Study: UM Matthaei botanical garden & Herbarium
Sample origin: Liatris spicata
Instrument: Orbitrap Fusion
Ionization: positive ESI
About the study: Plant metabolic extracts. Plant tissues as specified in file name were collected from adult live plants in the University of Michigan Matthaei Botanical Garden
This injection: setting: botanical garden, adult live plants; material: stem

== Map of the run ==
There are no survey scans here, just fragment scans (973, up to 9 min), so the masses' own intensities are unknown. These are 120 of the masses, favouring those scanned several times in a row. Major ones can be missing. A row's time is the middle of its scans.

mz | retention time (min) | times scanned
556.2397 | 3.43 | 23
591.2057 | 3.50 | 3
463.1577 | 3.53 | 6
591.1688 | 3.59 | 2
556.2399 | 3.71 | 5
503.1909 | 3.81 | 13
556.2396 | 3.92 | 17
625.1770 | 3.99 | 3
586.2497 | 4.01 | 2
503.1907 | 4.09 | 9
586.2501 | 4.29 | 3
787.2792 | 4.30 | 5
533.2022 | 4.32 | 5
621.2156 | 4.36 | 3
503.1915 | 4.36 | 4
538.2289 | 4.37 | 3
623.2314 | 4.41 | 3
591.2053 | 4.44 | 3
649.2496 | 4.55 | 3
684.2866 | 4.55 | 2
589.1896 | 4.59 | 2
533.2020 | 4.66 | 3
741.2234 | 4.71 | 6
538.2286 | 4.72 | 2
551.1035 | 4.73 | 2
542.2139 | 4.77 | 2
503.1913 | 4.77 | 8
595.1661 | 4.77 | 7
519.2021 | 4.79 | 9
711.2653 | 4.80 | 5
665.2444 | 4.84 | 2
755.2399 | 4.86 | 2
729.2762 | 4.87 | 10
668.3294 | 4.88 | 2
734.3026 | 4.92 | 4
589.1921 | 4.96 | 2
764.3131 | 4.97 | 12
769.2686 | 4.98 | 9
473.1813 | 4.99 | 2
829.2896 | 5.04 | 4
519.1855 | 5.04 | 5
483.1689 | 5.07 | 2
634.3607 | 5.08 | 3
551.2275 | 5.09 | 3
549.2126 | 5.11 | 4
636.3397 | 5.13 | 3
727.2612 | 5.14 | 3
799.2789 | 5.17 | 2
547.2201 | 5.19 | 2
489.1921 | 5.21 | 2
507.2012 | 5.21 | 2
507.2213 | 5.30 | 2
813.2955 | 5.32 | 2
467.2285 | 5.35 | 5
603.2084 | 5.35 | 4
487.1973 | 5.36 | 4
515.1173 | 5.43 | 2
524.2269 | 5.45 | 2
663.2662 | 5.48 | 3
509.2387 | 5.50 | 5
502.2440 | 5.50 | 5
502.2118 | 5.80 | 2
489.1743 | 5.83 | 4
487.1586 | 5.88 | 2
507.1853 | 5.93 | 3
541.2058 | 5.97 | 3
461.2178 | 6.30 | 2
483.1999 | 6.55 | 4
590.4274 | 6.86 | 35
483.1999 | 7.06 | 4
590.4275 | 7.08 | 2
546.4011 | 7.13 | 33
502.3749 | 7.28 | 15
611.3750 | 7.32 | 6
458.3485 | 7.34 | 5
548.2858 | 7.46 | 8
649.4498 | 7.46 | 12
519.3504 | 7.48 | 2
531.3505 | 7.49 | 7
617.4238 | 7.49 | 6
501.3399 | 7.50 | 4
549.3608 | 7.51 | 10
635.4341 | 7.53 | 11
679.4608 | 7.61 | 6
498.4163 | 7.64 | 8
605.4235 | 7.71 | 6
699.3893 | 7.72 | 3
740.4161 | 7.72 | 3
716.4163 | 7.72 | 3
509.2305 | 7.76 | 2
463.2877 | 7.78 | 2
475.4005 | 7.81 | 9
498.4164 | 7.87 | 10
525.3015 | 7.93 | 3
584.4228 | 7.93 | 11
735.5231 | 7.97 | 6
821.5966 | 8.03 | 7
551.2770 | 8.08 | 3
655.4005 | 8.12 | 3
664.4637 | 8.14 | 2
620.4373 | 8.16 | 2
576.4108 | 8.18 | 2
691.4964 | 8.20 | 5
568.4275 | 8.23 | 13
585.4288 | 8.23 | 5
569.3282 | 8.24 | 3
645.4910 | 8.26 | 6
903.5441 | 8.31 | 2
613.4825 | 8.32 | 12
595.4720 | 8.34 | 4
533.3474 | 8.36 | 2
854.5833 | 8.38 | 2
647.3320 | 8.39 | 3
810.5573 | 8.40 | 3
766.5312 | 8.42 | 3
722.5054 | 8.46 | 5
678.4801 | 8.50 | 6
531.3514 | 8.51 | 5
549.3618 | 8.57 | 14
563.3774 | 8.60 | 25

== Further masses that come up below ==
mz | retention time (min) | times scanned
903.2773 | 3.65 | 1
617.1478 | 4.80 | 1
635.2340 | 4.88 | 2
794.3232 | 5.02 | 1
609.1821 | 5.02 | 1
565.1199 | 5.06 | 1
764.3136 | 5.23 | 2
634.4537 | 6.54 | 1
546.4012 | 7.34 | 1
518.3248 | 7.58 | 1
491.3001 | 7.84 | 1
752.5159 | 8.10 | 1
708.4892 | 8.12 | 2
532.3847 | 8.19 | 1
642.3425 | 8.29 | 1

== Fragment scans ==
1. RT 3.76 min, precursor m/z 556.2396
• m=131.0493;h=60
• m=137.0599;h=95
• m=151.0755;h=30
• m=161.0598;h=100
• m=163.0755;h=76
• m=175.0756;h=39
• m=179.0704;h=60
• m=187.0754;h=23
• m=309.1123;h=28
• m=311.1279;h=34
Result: Tentatively COc1cc(C(OC2OC(CO)C(O)C(O)C2O)C(CO)Oc2ccc(C=CCO)cc2OC)ccc1O or a related isomer (C26H34O12, [M+NH4]+). Confidence 0.53.
Peak formulas, by exact mass:
m/z 187.0754 C12H11O2+
m/z 179.0704 C10H11O3+
m/z 175.0756 C11H11O2+
m/z 163.0755 C10H11O2+
m/z 161.0598 C10H9O2+
m/z 151.0755 C9H11O2+
m/z 137.0599 C8H9O2+
m/z 131.0493 C9H7O+

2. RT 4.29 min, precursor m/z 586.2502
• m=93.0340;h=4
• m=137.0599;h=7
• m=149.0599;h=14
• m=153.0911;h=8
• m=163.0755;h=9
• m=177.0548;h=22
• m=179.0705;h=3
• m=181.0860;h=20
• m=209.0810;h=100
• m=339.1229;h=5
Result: Tentatively Citrusin B, COc1cc(C(O)C(CO)Oc2c(OC)cc(C=CCO)cc2OC)ccc1OC1OC(CO)C(O)C(O)C1O or a related isomer (C27H36O13, [M+NH4]+). Confidence 0.52.
Ranked candidates for C27H36O13 [M+NH4]+:
Citrusin B, COc1cc(C(O)C(CO)Oc2c(OC)cc(C=CCO)cc2OC)ccc1OC1OC(CO)C(O)C(O)C1O: 0.30
Guaiacylglycerol beta-sinapyl ether 7-O-glucoside, COc1cc(C(OC2OC(CO)C(O)C(O)C2O)C(CO)Oc2c(OC)cc(C=CCO)cc2OC)ccc1O: 0.11
COc1cc(C(O)C(CO)Oc2c(OC)cc(C=CCOC3OC(CO)C(O)C(O)C3O)cc2OC)ccc1O: 0.03
something else: 0.56
Peak formulas, by exact mass:
m/z 209.0810 C11H13O4+
m/z 181.0860 C10H13O3+
m/z 177.0548 C10H9O3+
m/z 163.0755 C10H11O2+
m/z 153.0911 C9H13O2+
m/z 149.0599 C9H9O2+
m/z 137.0599 C8H9O2+
m/z 93.0340 C6H5O+

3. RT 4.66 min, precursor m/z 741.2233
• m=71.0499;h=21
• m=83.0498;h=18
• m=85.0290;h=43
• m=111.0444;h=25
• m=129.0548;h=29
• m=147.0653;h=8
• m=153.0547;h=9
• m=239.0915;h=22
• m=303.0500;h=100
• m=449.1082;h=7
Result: Tentatively CC1OC(OC2C(C)OC(Oc3c(-c4ccc(O)c(O)c4)oc4cc(O)cc(O)c4c3=O)C(OC3OC(C)C(O)C(O)C3O)C2O)C(O)C(O)C1O or a related isomer (C33H40O19, [M+H]+). Confidence 0.52. Class: Flavonoids.
Peak formulas, by exact mass:
m/z 449.1082 C21H21O11+
m/z 303.0500 C15H11O7+
m/z 239.0915 C12H15O5+
m/z 153.0547 C8H9O3+
m/z 147.0653 C6H11O4+
m/z 129.0548 C6H9O3+
m/z 111.0444 C6H7O2+
m/z 85.0290 C4H5O2+
m/z 83.0498 C5H7O+
m/z 71.0499 C4H7O+

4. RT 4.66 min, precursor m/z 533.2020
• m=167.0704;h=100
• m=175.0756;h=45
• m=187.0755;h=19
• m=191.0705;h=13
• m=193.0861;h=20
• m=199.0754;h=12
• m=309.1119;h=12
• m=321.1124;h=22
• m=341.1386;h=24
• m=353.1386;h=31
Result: Tentatively COc1cc(C2Oc3c(OC)cc(C=CCO)cc3C2COC2OC(CO)C(O)C(O)C2O)cc(OC)c1O or a related isomer (C27H34O12, [M+H-H2O]+). Confidence 0.52. Class: 2-arylbenzofuran flavonoids.
Peak formulas, by exact mass:
m/z 353.1386 C21H21O5+
m/z 341.1386 C20H21O5+
m/z 321.1124 C20H17O4+
m/z 309.1119 C19H17O4+
m/z 199.0754 C13H11O2+
m/z 193.0861 C11H13O3+
m/z 191.0705 C11H11O3+
m/z 187.0755 C12H11O2+
m/z 175.0756 C11H11O2+
m/z 167.0704 C9H11O3+

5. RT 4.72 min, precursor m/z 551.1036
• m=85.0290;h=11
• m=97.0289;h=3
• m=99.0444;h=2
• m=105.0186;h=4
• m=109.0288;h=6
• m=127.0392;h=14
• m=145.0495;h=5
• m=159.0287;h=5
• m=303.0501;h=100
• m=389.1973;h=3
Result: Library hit: Quercetin 3-O-malonylglucoside; C24H22O15; [M+H]+; O=C(O)CC(=O)OCC1OC(Oc2c(-c3ccc(O)c(O)c3)oc3cc(O)cc(O)c3c2=O)C(O)C(O)C1O. Isomers are not excluded. Compound class: Flavonoids.
Peak formulas, by exact mass:
m/z 303.0501 C15H11O7+
m/z 159.0287 C6H7O5+
m/z 145.0495 C6H9O4+
m/z 127.0392 C6H7O3+
m/z 109.0288 C6H5O2+
m/z 105.0186 C3H5O4+
m/z 99.0444 C5H7O2+
m/z 97.0289 C5H5O2+
m/z 85.0290 C4H5O2+

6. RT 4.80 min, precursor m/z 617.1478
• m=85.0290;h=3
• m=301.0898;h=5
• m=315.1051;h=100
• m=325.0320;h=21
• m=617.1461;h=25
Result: [M+Na]+ of C27H30O15; probably quercetin-O-deoxyhexosyl-deoxyhexoside, CC1OC(OC2C(Oc3c(-c4ccc(O)c(O)c4)oc4cc(O)cc(O)c4c3=O)OC(C)C(O)C2O)C(O)C(O)C1O or a near isomer. Confidence 0.84. Class: Flavonoids.
Peak formulas, by exact mass:
m/z 617.1461 precursor
m/z 325.0320 C15H10NaO7+
m/z 315.1051 C12H20NaO8+
m/z 301.0898 C11H18NaO8+

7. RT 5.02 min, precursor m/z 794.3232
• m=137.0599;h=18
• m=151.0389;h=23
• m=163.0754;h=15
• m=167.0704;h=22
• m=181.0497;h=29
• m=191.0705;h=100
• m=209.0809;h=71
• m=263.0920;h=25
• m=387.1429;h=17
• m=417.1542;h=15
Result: Tentatively COc1cc(C(O)C(CO)Oc2c(OC)cc(C3OC(c4cc(OC)c(O)c(OC)c4)C4COCC34)cc2OC)ccc1OC1OC(CO)C(O)C(O)C1O or a related isomer (C38H48O17, [M+NH4]+). Confidence 0.52. Class: Lignan glycosides.
Peak formulas, by exact mass:
m/z 417.1542 C22H25O8+
m/z 263.0920 C14H15O5+
m/z 209.0809 C11H13O4+
m/z 191.0705 C11H11O3+
m/z 181.0497 C9H9O4+
m/z 167.0704 C9H11O3+
m/z 163.0754 C10H11O2+
m/z 151.0389 C8H7O3+
m/z 137.0599 C8H9O2+

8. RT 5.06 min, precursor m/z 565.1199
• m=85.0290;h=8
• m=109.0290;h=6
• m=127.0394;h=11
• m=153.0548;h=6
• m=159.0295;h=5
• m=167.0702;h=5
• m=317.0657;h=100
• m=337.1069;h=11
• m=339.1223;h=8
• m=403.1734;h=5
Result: [M+H]+ of C25H24O15; probably Isorhamnetin 3-(6''-malonylglucoside), COc1cc(-c2oc3cc(O)cc(O)c3c(=O)c2OC2OC(COC(=O)CC(=O)O)C(O)C(O)C2O)ccc1O or a near isomer. Confidence 0.88. Class: Flavonoids.
Ranked candidates for C25H24O15 [M+H]+:
Isorhamnetin 3-(6''-malonylglucoside), COc1cc(-c2oc3cc(O)cc(O)c3c(=O)c2OC2OC(COC(=O)CC(=O)O)C(O)C(O)C2O)ccc1O: 0.46
something else: 0.54
Peak formulas, by exact mass:
m/z 339.1223 C20H19O5+
m/z 337.1069 C20H17O5+
m/z 317.0657 C16H13O7+
m/z 167.0702 C9H11O3+
m/z 159.0295 C6H7O5+
m/z 153.0548 C8H9O3+
m/z 127.0394 C6H7O3+
m/z 109.0290 C6H5O2+
m/z 85.0290 C4H5O2+

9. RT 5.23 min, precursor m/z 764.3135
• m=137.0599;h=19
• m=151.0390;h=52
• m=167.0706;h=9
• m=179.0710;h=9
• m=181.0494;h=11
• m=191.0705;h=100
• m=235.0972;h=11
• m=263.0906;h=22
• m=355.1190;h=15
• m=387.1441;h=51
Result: Tentatively COc1cc(C2OC(c3cc(OC)c(OC(CO)C(O)c4ccc(OC5OC(CO)C(O)C(O)C5O)c(OC)c4)c(OC)c3)C3COCC23)ccc1O or a related isomer (C37H46O16, [M+NH4]+). Confidence 0.52. Class: Lignan glycosides.
Peak formulas, by exact mass:
m/z 387.1441 C21H23O7+
m/z 355.1190 C20H19O6+
m/z 235.0972 C13H15O4+
m/z 191.0705 C11H11O3+
m/z 181.0494 C9H9O4+
m/z 179.0710 C10H11O3+
m/z 167.0706 C9H11O3+
m/z 151.0390 C8H7O3+
m/z 137.0599 C8H9O2+

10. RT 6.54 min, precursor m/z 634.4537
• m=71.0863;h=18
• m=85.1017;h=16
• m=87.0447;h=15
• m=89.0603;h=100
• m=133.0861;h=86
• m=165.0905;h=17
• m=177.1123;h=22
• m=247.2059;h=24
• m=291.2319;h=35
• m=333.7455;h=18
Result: Tentative: Nonoxynol-9 (C33H60O10, [M+NH4]+), CCCCCCCCCc1ccc(OCCOCCOCCOCCOCCOCCOCCOCCOCCO)cc1, or a close isomer. Class: Benzenoids > Phenol ethers.
Peak formulas, by exact mass:
m/z 291.2319 C19H31O2+
m/z 247.2059 C17H27O+
m/z 177.1123 C8H17O4+
m/z 165.0905 C10H13O2+
m/z 133.0861 C6H13O3+
m/z 89.0603 C4H9O2+
m/z 87.0447 C4H7O2+
m/z 85.1017 C6H13+
m/z 71.0863 C5H11+

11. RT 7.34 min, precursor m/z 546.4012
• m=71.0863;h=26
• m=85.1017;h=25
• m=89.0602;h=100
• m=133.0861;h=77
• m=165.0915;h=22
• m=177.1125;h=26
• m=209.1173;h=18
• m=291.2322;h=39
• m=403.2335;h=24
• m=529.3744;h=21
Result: Tentatively CCCCCCCCCc1ccc(OCCOCCOCCOCCOCCOCCOCCO)cc1 or a related isomer (C29H52O8, [M+NH4]+). Confidence 0.52. Class: Benzene and substituted derivatives.
Ranked candidates for C29H52O8 [M+NH4]+:
CCCCCCCCCc1ccc(OCCOCCOCCOCCOCCOCCOCCO)cc1: 0.21
CCCCCCC(C)(C)c1ccc(OCCOCCOCCOCCOCCOCCOCCO)cc1: 0.18
something else: 0.61
Peak formulas, by exact mass:
m/z 529.3744 C29H53O8+
m/z 403.2335 C20H35O8+
m/z 291.2322 C19H31O2+
m/z 209.1173 C12H17O3+
m/z 165.0915 C10H13O2+
m/z 85.1017 C6H13+
m/z 71.0863 C5H11+

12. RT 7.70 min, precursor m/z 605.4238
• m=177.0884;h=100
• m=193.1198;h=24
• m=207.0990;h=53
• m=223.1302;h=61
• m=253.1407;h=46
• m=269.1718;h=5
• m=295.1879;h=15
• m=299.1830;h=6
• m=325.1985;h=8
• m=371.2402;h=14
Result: Tentatively Polidocanol, CCCCCCCCCCCCOCCOCCOCCOCCOCCOCCOCCOCCOCCO or a related isomer (C30H62O10, [M+Na]+). Another ion of the same compound would help confirm this. Confidence 0.67.
Peak formulas, by exact mass:
m/z 371.2402 C18H36NaO6+
m/z 299.1830 C14H28NaO5+

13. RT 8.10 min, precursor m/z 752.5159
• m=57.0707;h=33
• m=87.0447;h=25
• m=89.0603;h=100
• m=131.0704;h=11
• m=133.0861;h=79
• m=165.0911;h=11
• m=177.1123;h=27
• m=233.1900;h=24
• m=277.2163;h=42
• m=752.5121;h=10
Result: [M+NH4]+ of C38H70O13, probably CC(C)(C)CC(C)(C)c1ccc(OCCOCCOCCOCCOCCOCCOCCOCCOCCOCCOCCOCCO)cc1. Confidence 0.74. Class: Benzene and substituted derivatives.
Ranked candidates for C38H70O13 [M+NH4]+:
CC(C)(C)CC(C)(C)c1ccc(OCCOCCOCCOCCOCCOCCOCCOCCOCCOCCOCCOCCO)cc1: 0.74
CCCCCCCCc1ccc(OCCOCCOCCOCCOCCOCCOCCOCCOCCOCCOCCOCCO)cc1: 0.04
something else: 0.22
Peak formulas, by exact mass:
m/z 752.5121 precursor
m/z 277.2163 C18H29O2+ from *CCOCCOc1ccc(C(C)(C)CC(C)(C)C)cc1
m/z 233.1900 C16H25O+ from *CCOc1ccc(C(C)(C)CC(C)(C)C)cc1
m/z 177.1123 C8H17O4+ from *CCOCCOCCOCCO
m/z 165.0911 C10H13O2+
m/z 133.0861 C6H13O3+ from *CCOCCOCCO
m/z 131.0704 C6H11O3+
m/z 89.0603 C4H9O2+ from *CCOCCO
m/z 87.0447 C4H7O2+
m/z 57.0707 C4H9+ from *C(C)(C)C

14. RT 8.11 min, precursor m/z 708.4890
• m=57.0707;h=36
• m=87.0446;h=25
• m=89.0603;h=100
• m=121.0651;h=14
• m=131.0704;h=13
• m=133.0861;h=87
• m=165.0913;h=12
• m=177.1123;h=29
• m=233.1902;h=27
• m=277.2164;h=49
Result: Tentatively Octoxynol-11, CC(C)(C)CC(C)(C)c1ccc(OCCOCCOCCOCCOCCOCCOCCOCCOCCOCCOCCO)cc1 (C36H66O12, [M+NH4]+). Confidence 0.65. Class: Benzene and substituted derivatives.
Ranked candidates for C36H66O12 [M+NH4]+:
Octoxynol-11, CC(C)(C)CC(C)(C)c1ccc(OCCOCCOCCOCCOCCOCCOCCOCCOCCOCCOCCO)cc1: 0.65
CCCCCCCCc1ccc(OCCOCCOCCOCCOCCOCCOCCOCCOCCOCCOCCO)cc1: 0.03
something else: 0.32
Peak formulas, by exact mass:
m/z 277.2164 C18H29O2+
m/z 233.1902 C16H25O+
m/z 177.1123 C8H17O4+
m/z 165.0913 C10H13O2+
m/z 133.0861 C6H13O3+
m/z 131.0704 C6H11O3+
m/z 121.0651 C8H9O+
m/z 89.0603 C4H9O2+
m/z 87.0446 C4H7O2+
m/z 57.0707 C4H9+

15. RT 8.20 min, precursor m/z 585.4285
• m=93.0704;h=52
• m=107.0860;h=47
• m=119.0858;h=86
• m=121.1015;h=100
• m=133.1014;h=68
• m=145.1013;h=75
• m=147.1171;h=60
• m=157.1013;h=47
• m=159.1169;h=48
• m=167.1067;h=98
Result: Formula C40H56O3, ion [M+H]+. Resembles Antheraxanthin (CC(C=CC=C(C)C=CC1=C(C)CC(O)CC1(C)C)=CC=CC=C(C)C=CC=C(C)C=CC12OC1(C)CC(O)CC2(C)C) but not peak for peak; possibly an isomer. (Prenol lipids).
Peak formulas, by exact mass:
m/z 159.1169 C12H15+
m/z 157.1013 C12H13+
m/z 147.1171 C11H15+
m/z 145.1013 C11H13+
m/z 133.1014 C10H13+
m/z 121.1015 C9H13+
m/z 119.0858 C9H11+
m/z 107.0860 C8H11+
m/z 93.0704 C7H9+

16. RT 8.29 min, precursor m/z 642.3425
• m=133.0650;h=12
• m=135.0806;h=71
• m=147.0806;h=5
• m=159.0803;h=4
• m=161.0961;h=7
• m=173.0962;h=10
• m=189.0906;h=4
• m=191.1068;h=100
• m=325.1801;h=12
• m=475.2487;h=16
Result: [M+NH4]+ of C39H44O7, probably CC(C)(c1ccc(OCC(O)COc2ccc(C(C)(C)c3ccc(OCC4CO4)cc3)cc2)cc1)c1ccc(OCC2CO2)cc1. Confidence 0.70. Class: Benzene and substituted derivatives.
Ranked candidates for C39H44O7 [M+NH4]+:
CC(C)(c1ccc(OCC(O)COc2ccc(C(C)(C)c3ccc(OCC4CO4)cc3)cc2)cc1)c1ccc(OCC2CO2)cc1: 0.70
something else: 0.30
Peak formulas, by exact mass:
m/z 475.2487 C30H35O5+
m/z 325.1801 C21H25O3+
m/z 191.1068 C12H15O2+ from *C(C)(C)c1ccc(OCC2CO2)cc1
m/z 189.0906 C12H13O2+
m/z 173.0962 C12H13O+
m/z 161.0961 C11H13O+
m/z 147.0806 C10H11O+
m/z 135.0806 C9H11O+
m/z 133.0650 C9H9O+

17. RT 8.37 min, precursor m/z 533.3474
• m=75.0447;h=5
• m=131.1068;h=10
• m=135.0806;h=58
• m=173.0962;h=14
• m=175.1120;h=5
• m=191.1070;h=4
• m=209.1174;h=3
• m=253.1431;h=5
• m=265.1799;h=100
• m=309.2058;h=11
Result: [M+H]+ of C31H48O7, probably CCCCOCCOCC(O)COc1ccc(C(C)(C)c2ccc(OCC(O)COCCCC)cc2)cc1. Confidence 0.74. Class: Benzene and substituted derivatives.
Ranked candidates for C31H48O7 [M+H]+:
CCCCOCCOCC(O)COc1ccc(C(C)(C)c2ccc(OCC(O)COCCCC)cc2)cc1: 0.74
something else: 0.26
Peak formulas, by exact mass:
m/z 309.2058 C18H29O4+ from *C(C)(C)c1ccc(OCC(O)COCCOCCCC)cc1
m/z 265.1799 C16H25O3+ from *C(C)(C)c1ccc(OCC(O)COCCCC)cc1
m/z 253.1431 C14H21O4+
m/z 175.1120 C12H15O+
m/z 173.0962 C12H13O+
m/z 135.0806 C9H11O+
m/z 131.1068 C7H15O2+
m/z 75.0447 C3H7O2+

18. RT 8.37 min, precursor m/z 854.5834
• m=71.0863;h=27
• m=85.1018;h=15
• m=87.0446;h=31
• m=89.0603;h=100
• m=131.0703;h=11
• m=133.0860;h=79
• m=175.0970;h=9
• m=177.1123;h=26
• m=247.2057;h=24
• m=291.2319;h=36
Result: Tentatively CCCCCCCCCc1ccc(OCCOCCOCCOCCOCCOCCOCCOCCOCCOCCOCCOCCOCCOCCO)cc1 or a related isomer (C43H80O15, [M+NH4]+). Confidence 0.52.
Ranked candidates for C43H80O15 [M+NH4]+:
CCCCCCCCCc1ccc(OCCOCCOCCOCCOCCOCCOCCOCCOCCOCCOCCOCCOCCOCCO)cc1: 0.33
CCC(C)CCC(CC)c1ccc(OCCOCCOCCOCCOCCOCCOCCOCCOCCOCCOCCOCCOCCOCCO)cc1: 0.06
CCCCCCC(C)(C)c1ccc(OCCOCCOCCOCCOCCOCCOCCOCCOCCOCCOCCOCCOCCOCCO)cc1: 0.04
something else: 0.57
Peak formulas, by exact mass:
m/z 291.2319 C19H31O2+
m/z 247.2057 C17H27O+
m/z 177.1123 C8H17O4+
m/z 175.0970 C8H15O4+
m/z 133.0860 C6H13O3+
m/z 131.0703 C6H11O3+
m/z 89.0603 C4H9O2+
m/z 87.0446 C4H7O2+
m/z 85.1018 C6H13+
m/z 71.0863 C5H11+

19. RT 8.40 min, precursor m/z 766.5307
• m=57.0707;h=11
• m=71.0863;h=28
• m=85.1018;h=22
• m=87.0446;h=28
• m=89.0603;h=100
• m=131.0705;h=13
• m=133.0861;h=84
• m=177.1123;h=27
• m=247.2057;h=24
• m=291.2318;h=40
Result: Tentatively CCCCCCCCCc1ccc(OCCOCCOCCOCCOCCOCCOCCOCCOCCOCCOCCOCCO)cc1 or a related isomer (C39H72O13, [M+NH4]+). Confidence 0.52.
Ranked candidates for C39H72O13 [M+NH4]+:
CCCCCCCCCc1ccc(OCCOCCOCCOCCOCCOCCOCCOCCOCCOCCOCCOCCO)cc1: 0.33
CCCCCCC(C)(C)c1ccc(OCCOCCOCCOCCOCCOCCOCCOCCOCCOCCOCCOCCO)cc1: 0.04
something else: 0.63
Peak formulas, by exact mass:
m/z 291.2318 C19H31O2+
m/z 247.2057 C17H27O+
m/z 177.1123 C8H17O4+
m/z 133.0861 C6H13O3+
m/z 131.0705 C6H11O3+
m/z 89.0603 C4H9O2+
m/z 87.0446 C4H7O2+
m/z 85.1018 C6H13+
m/z 71.0863 C5H11+
m/z 57.0707 C4H9+

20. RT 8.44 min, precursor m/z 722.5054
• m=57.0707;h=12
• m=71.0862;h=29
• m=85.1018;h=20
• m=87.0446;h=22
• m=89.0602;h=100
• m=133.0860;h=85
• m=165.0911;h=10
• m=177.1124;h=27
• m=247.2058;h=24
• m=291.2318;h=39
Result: Tentatively CCCCCCCCCc1ccc(OCCOCCOCCOCCOCCOCCOCCOCCOCCOCCOCCO)cc1 or a related isomer (C37H68O12, [M+NH4]+). Confidence 0.53. Class: Phenol ethers.
Ranked candidates for C37H68O12 [M+NH4]+:
CCCCCCCCCc1ccc(OCCOCCOCCOCCOCCOCCOCCOCCOCCOCCOCCO)cc1: 0.37
CCCCCCC(C)(C)c1ccc(OCCOCCOCCOCCOCCOCCOCCOCCOCCOCCOCCO)cc1: 0.11
CCC(C)CCC(CC)c1ccc(OCCOCCOCCOCCOCCOCCOCCOCCOCCOCCOCCO)cc1: 0.06
something else: 0.46
Peak formulas, by exact mass:
m/z 291.2318 C19H31O2+
m/z 247.2058 C17H27O+
m/z 177.1124 C8H17O4+
m/z 165.0911 C10H13O2+
m/z 133.0860 C6H13O3+
m/z 89.0602 C4H9O2+
m/z 87.0446 C4H7O2+
m/z 85.1018 C6H13+
m/z 71.0862 C5H11+
m/z 57.0707 C4H9+

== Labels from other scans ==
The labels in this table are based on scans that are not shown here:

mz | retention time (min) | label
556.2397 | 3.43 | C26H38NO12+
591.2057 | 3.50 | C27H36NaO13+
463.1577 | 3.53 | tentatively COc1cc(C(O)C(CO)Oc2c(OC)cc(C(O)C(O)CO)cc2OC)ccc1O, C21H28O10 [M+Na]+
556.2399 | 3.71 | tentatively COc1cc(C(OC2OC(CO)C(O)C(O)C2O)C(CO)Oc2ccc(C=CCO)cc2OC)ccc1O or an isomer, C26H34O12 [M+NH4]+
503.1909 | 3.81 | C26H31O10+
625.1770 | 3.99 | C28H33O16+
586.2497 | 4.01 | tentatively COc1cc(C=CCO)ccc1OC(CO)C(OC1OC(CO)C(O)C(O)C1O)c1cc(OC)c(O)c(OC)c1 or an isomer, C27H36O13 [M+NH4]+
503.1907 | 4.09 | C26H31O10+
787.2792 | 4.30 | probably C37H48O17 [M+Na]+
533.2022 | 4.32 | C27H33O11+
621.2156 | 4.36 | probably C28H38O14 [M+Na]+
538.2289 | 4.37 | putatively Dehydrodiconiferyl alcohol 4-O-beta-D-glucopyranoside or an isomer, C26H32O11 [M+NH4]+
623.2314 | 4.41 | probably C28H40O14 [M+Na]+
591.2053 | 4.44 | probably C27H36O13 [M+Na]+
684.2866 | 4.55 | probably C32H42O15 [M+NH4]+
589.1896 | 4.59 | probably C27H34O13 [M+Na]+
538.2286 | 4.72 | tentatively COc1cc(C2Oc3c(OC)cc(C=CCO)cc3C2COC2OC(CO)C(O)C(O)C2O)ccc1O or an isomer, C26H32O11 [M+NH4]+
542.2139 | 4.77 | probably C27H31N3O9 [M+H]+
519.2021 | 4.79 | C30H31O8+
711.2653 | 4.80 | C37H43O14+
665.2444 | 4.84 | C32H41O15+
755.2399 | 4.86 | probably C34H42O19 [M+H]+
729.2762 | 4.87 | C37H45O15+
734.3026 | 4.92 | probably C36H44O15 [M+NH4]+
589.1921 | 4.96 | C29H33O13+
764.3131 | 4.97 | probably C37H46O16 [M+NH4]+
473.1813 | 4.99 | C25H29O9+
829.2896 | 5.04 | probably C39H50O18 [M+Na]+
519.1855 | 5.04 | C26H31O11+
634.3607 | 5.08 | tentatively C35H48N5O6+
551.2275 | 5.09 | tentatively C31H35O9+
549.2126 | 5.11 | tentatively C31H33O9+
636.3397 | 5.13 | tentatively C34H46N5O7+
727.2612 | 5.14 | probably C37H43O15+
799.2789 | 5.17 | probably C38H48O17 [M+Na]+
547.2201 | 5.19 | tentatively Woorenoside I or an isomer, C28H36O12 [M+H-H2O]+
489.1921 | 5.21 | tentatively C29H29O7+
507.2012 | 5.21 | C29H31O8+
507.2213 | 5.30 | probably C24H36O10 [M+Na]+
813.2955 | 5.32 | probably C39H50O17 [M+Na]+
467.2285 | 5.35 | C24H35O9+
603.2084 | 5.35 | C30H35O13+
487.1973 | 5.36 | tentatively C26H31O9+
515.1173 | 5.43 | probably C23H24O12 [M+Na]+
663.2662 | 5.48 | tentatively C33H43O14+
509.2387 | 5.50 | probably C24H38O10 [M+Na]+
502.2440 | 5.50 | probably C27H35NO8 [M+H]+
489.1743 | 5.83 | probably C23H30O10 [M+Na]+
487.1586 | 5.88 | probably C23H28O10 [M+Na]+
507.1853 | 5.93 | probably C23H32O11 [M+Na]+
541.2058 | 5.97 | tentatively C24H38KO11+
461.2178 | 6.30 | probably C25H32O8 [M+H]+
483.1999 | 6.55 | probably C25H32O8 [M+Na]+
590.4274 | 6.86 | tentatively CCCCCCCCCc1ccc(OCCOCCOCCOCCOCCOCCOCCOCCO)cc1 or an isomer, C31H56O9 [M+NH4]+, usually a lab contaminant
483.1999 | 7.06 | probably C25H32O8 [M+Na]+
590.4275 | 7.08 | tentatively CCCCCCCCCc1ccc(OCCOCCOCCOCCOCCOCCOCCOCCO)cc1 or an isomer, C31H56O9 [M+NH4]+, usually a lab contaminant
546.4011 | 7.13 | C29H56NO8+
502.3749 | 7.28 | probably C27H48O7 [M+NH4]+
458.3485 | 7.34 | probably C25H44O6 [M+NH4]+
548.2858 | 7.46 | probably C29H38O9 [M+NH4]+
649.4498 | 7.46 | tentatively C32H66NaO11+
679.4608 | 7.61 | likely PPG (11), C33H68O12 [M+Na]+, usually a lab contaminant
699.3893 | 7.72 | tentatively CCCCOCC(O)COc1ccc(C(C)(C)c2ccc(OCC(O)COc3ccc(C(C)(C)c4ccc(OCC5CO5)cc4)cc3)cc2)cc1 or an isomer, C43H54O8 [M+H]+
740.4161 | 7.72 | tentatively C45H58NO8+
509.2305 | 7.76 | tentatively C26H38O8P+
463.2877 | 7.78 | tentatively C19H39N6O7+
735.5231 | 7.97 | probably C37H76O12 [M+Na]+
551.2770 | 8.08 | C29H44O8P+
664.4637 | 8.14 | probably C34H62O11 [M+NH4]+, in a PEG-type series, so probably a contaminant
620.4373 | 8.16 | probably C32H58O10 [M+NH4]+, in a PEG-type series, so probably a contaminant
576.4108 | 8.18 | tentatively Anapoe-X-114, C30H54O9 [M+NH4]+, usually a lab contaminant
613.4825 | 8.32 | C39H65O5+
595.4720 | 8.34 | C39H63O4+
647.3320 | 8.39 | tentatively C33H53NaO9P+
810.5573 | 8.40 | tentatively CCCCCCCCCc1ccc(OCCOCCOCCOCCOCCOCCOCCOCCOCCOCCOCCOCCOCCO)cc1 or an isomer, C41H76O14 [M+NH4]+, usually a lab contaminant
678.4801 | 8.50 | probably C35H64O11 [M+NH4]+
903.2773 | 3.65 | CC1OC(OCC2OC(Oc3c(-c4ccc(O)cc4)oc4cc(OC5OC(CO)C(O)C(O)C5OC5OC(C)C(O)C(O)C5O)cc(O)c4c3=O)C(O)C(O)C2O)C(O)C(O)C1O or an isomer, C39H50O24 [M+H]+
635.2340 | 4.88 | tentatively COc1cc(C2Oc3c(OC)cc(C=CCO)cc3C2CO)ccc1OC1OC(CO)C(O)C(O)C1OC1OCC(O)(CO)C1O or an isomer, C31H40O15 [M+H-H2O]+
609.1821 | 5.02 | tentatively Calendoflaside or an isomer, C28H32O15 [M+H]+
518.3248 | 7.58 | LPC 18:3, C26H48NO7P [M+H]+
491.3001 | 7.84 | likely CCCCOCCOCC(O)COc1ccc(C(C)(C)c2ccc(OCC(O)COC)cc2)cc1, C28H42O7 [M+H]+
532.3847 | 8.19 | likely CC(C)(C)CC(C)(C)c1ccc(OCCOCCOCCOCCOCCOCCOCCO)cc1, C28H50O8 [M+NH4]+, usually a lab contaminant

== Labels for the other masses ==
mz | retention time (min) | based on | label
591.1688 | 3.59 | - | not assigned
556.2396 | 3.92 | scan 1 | tentatively COc1cc(C(OC2OC(CO)C(O)C(O)C2O)C(CO)Oc2ccc(C=CCO)cc2OC)ccc1O or an isomer, C26H34O12 [M+NH4]+
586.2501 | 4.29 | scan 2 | tentatively Citrusin B or an isomer, C27H36O13 [M+NH4]+
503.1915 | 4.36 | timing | probably [M+H-H2O]+ of the molecule that gives 538.2289 (C26H32O11)
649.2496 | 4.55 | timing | probably [M+H-H2O]+ of the molecule that gives 684.2866 (C32H42O15)
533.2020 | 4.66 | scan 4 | tentatively COc1cc(C2Oc3c(OC)cc(C=CCO)cc3C2COC2OC(CO)C(O)C(O)C2O)cc(OC)c1O or an isomer, C27H34O12 [M+H-H2O]+
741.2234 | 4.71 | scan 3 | tentatively CC1OC(OC2C(C)OC(Oc3c(-c4ccc(O)c(O)c4)oc4cc(O)cc(O)c4c3=O)C(OC3OC(C)C(O)C(O)C3O)C2O)C(O)C(O)C1O or an isomer, C33H40O19 [M+H]+
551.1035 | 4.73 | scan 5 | putatively Quercetin 3-O-malonylglucoside or an isomer, C24H22O15 [M+H]+
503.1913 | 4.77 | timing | probably [M+H-H2O]+ of the molecule that gives 538.2286 (C26H32O11)
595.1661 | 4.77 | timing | probably [M+H]+ of the molecule that gives 617.1478 (likely quercetin-O-deoxyhexosyl-deoxyhexoside or an isomer)
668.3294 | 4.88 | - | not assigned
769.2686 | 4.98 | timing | probably [M+Na]+ of the molecule that gives 764.3131 (C37H46O16)
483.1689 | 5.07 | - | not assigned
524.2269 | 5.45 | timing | probably [M+Na]+ of the molecule that gives 502.2440 (C27H35NO8)
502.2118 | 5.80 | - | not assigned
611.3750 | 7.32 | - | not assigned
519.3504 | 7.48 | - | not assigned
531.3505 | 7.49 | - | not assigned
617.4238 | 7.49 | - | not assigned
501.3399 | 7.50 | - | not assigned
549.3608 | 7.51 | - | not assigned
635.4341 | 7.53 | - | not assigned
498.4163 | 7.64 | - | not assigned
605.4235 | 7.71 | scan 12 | tentatively Polidocanol or an isomer, C30H62O10 [M+Na]+, usually a lab contaminant
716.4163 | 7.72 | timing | probably [M+NH4]+ of the molecule that gives 699.3893 (C43H54O8)
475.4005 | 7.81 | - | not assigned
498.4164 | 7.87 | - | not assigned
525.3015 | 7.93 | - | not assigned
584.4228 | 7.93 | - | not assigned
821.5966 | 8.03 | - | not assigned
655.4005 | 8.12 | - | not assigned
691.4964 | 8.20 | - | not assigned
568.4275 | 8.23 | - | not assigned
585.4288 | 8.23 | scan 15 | tentatively Antheraxanthin or an isomer, C40H56O3 [M+H]+
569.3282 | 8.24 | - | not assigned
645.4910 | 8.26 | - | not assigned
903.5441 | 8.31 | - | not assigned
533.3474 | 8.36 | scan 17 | likely CCCCOCCOCC(O)COc1ccc(C(C)(C)c2ccc(OCC(O)COCCCC)cc2)cc1, C31H48O7 [M+H]+, usually a lab contaminant
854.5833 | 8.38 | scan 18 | tentatively CCCCCCCCCc1ccc(OCCOCCOCCOCCOCCOCCOCCOCCOCCOCCOCCOCCOCCOCCO)cc1 or an isomer, C43H80O15 [M+NH4]+, usually a lab contaminant
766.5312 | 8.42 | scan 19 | tentatively CCCCCCCCCc1ccc(OCCOCCOCCOCCOCCOCCOCCOCCOCCOCCOCCOCCO)cc1 or an isomer, C39H72O13 [M+NH4]+, usually a lab contaminant
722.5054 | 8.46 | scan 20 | tentatively CCCCCCCCCc1ccc(OCCOCCOCCOCCOCCOCCOCCOCCOCCOCCOCCO)cc1 or an isomer, C37H68O12 [M+NH4]+, usually a lab contaminant
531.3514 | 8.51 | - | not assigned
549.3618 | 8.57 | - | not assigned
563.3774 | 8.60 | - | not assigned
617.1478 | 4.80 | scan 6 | likely quercetin-O-deoxyhexosyl-deoxyhexoside or an isomer, C27H30O15 [M+Na]+
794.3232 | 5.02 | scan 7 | tentatively COc1cc(C(O)C(CO)Oc2c(OC)cc(C3OC(c4cc(OC)c(O)c(OC)c4)C4COCC34)cc2OC)ccc1OC1OC(CO)C(O)C(O)C1O or an isomer, C38H48O17 [M+NH4]+
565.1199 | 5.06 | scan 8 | likely Isorhamnetin 3-(6''-malonylglucoside) or an isomer, C25H24O15 [M+H]+
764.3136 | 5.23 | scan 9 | tentatively COc1cc(C2OC(c3cc(OC)c(OC(CO)C(O)c4ccc(OC5OC(CO)C(O)C(O)C5O)c(OC)c4)c(OC)c3)C3COCC23)ccc1O or an isomer, C37H46O16 [M+NH4]+
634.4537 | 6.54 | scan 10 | tentatively Nonoxynol-9 or an isomer, C33H60O10 [M+NH4]+, usually a lab contaminant
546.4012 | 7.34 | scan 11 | tentatively CCCCCCCCCc1ccc(OCCOCCOCCOCCOCCOCCOCCO)cc1 or an isomer, C29H52O8 [M+NH4]+, usually a lab contaminant
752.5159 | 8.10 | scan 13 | likely CC(C)(C)CC(C)(C)c1ccc(OCCOCCOCCOCCOCCOCCOCCOCCOCCOCCOCCOCCO)cc1, C38H70O13 [M+NH4]+, usually a lab contaminant
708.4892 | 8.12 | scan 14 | tentatively Octoxynol-11, C36H66O12 [M+NH4]+, usually a lab contaminant
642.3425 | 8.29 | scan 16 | likely CC(C)(c1ccc(OCC(O)COc2ccc(C(C)(C)c3ccc(OCC4CO4)cc3)cc2)cc1)c1ccc(OCC2CO2)cc1, C39H44O7 [M+NH4]+, usually a lab contaminant

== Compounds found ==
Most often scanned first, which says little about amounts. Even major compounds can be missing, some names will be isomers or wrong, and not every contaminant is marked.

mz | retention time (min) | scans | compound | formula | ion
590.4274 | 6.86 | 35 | tentatively CCCCCCCCCc1ccc(OCCOCCOCCOCCOCCOCCOCCOCCO)cc1 or an isomer, usually a lab contaminant | C31H56O9 | [M+NH4]+
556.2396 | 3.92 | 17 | tentatively COc1cc(C(OC2OC(CO)C(O)C(O)C2O)C(CO)Oc2ccc(C=CCO)cc2OC)ccc1O or an isomer | C26H34O12 | [M+NH4]+
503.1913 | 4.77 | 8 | tentatively COc1cc(C2Oc3c(OC)cc(C=CCO)cc3C2COC2OC(CO)C(O)C(O)C2O)ccc1O or an isomer | C26H32O11 | probably [M+H-H2O]+
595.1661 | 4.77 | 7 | likely quercetin-O-deoxyhexosyl-deoxyhexoside or an isomer | C27H30O15 | probably [M+H]+
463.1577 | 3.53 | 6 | tentatively COc1cc(C(O)C(CO)Oc2c(OC)cc(C(O)C(O)CO)cc2OC)ccc1O | C21H28O10 | [M+Na]+
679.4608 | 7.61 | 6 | likely PPG (11), usually a lab contaminant | C33H68O12 | [M+Na]+
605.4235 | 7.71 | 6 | tentatively Polidocanol or an isomer, usually a lab contaminant | C30H62O10 | [M+Na]+
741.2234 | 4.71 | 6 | tentatively CC1OC(OC2C(C)OC(Oc3c(-c4ccc(O)c(O)c4)oc4cc(O)cc(O)c4c3=O)C(OC3OC(C)C(O)C(O)C3O)C2O)C(O)C(O)C1O or an isomer | C33H40O19 | [M+H]+
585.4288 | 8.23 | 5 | tentatively Antheraxanthin or an isomer | C40H56O3 | [M+H]+
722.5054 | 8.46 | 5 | tentatively CCCCCCCCCc1ccc(OCCOCCOCCOCCOCCOCCOCCOCCOCCOCCOCCO)cc1 or an isomer, usually a lab contaminant | C37H68O12 | [M+NH4]+
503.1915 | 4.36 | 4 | putatively Dehydrodiconiferyl alcohol 4-O-beta-D-glucopyranoside or an isomer | C26H32O11 | probably [M+H-H2O]+
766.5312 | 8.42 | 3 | tentatively CCCCCCCCCc1ccc(OCCOCCOCCOCCOCCOCCOCCOCCOCCOCCOCCOCCO)cc1 or an isomer, usually a lab contaminant | C39H72O13 | [M+NH4]+
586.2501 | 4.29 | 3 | tentatively Citrusin B or an isomer | C27H36O13 | [M+NH4]+
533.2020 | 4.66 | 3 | tentatively COc1cc(C2Oc3c(OC)cc(C=CCO)cc3C2COC2OC(CO)C(O)C(O)C2O)cc(OC)c1O or an isomer | C27H34O12 | [M+H-H2O]+
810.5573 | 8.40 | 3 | tentatively CCCCCCCCCc1ccc(OCCOCCOCCOCCOCCOCCOCCOCCOCCOCCOCCOCCOCCO)cc1 or an isomer, usually a lab contaminant | C41H76O14 | [M+NH4]+
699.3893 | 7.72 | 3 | tentatively CCCCOCC(O)COc1ccc(C(C)(C)c2ccc(OCC(O)COc3ccc(C(C)(C)c4ccc(OCC5CO5)cc4)cc3)cc2)cc1 or an isomer | C43H54O8 | [M+H]+
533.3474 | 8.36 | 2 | likely CCCCOCCOCC(O)COc1ccc(C(C)(C)c2ccc(OCC(O)COCCCC)cc2)cc1, usually a lab contaminant | C31H48O7 | [M+H]+
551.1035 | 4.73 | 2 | putatively Quercetin 3-O-malonylglucoside or an isomer | C24H22O15 | [M+H]+
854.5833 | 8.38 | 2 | tentatively CCCCCCCCCc1ccc(OCCOCCOCCOCCOCCOCCOCCOCCOCCOCCOCCOCCOCCOCCO)cc1 or an isomer, usually a lab contaminant | C43H80O15 | [M+NH4]+
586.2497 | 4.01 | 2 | tentatively COc1cc(C=CCO)ccc1OC(CO)C(OC1OC(CO)C(O)C(O)C1O)c1cc(OC)c(O)c(OC)c1 or an isomer | C27H36O13 | [M+NH4]+
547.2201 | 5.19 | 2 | tentatively Woorenoside I or an isomer | C28H36O12 | [M+H-H2O]+
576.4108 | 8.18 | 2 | tentatively Anapoe-X-114, usually a lab contaminant | C30H54O9 | [M+NH4]+
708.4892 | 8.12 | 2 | tentatively Octoxynol-11, usually a lab contaminant | C36H66O12 | [M+NH4]+
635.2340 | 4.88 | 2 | tentatively COc1cc(C2Oc3c(OC)cc(C=CCO)cc3C2CO)ccc1OC1OC(CO)C(O)C(O)C1OC1OCC(O)(CO)C1O or an isomer | C31H40O15 | [M+H-H2O]+
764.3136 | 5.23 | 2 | tentatively COc1cc(C2OC(c3cc(OC)c(OC(CO)C(O)c4ccc(OC5OC(CO)C(O)C(O)C5O)c(OC)c4)c(OC)c3)C3COCC23)ccc1O or an isomer | C37H46O16 | [M+NH4]+
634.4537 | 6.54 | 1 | tentatively Nonoxynol-9 or an isomer, usually a lab contaminant | C33H60O10 | [M+NH4]+
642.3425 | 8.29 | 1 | likely CC(C)(c1ccc(OCC(O)COc2ccc(C(C)(C)c3ccc(OCC4CO4)cc3)cc2)cc1)c1ccc(OCC2CO2)cc1, usually a lab contaminant | C39H44O7 | [M+NH4]+
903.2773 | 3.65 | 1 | CC1OC(OCC2OC(Oc3c(-c4ccc(O)cc4)oc4cc(OC5OC(CO)C(O)C(O)C5OC5OC(C)C(O)C(O)C5O)cc(O)c4c3=O)C(O)C(O)C2O)C(O)C(O)C1O or an isomer | C39H50O24 | [M+H]+
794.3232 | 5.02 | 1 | tentatively COc1cc(C(O)C(CO)Oc2c(OC)cc(C3OC(c4cc(OC)c(O)c(OC)c4)C4COCC34)cc2OC)ccc1OC1OC(CO)C(O)C(O)C1O or an isomer | C38H48O17 | [M+NH4]+
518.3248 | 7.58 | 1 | LPC 18:3 | C26H48NO7P | [M+H]+
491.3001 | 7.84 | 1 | likely CCCCOCCOCC(O)COc1ccc(C(C)(C)c2ccc(OCC(O)COC)cc2)cc1 | C28H42O7 | [M+H]+
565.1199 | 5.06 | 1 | likely Isorhamnetin 3-(6''-malonylglucoside) or an isomer | C25H24O15 | [M+H]+
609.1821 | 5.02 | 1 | tentatively Calendoflaside or an isomer | C28H32O15 | [M+H]+
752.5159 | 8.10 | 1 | likely CC(C)(C)CC(C)(C)c1ccc(OCCOCCOCCOCCOCCOCCOCCOCCOCCOCCOCCOCCO)cc1, usually a lab contaminant | C38H70O13 | [M+NH4]+
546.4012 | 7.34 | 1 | tentatively CCCCCCCCCc1ccc(OCCOCCOCCOCCOCCOCCOCCO)cc1 or an isomer, usually a lab contaminant | C29H52O8 | [M+NH4]+
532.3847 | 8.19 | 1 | likely CC(C)(C)CC(C)(C)c1ccc(OCCOCCOCCOCCOCCOCCOCCO)cc1, usually a lab contaminant | C28H50O8 | [M+NH4]+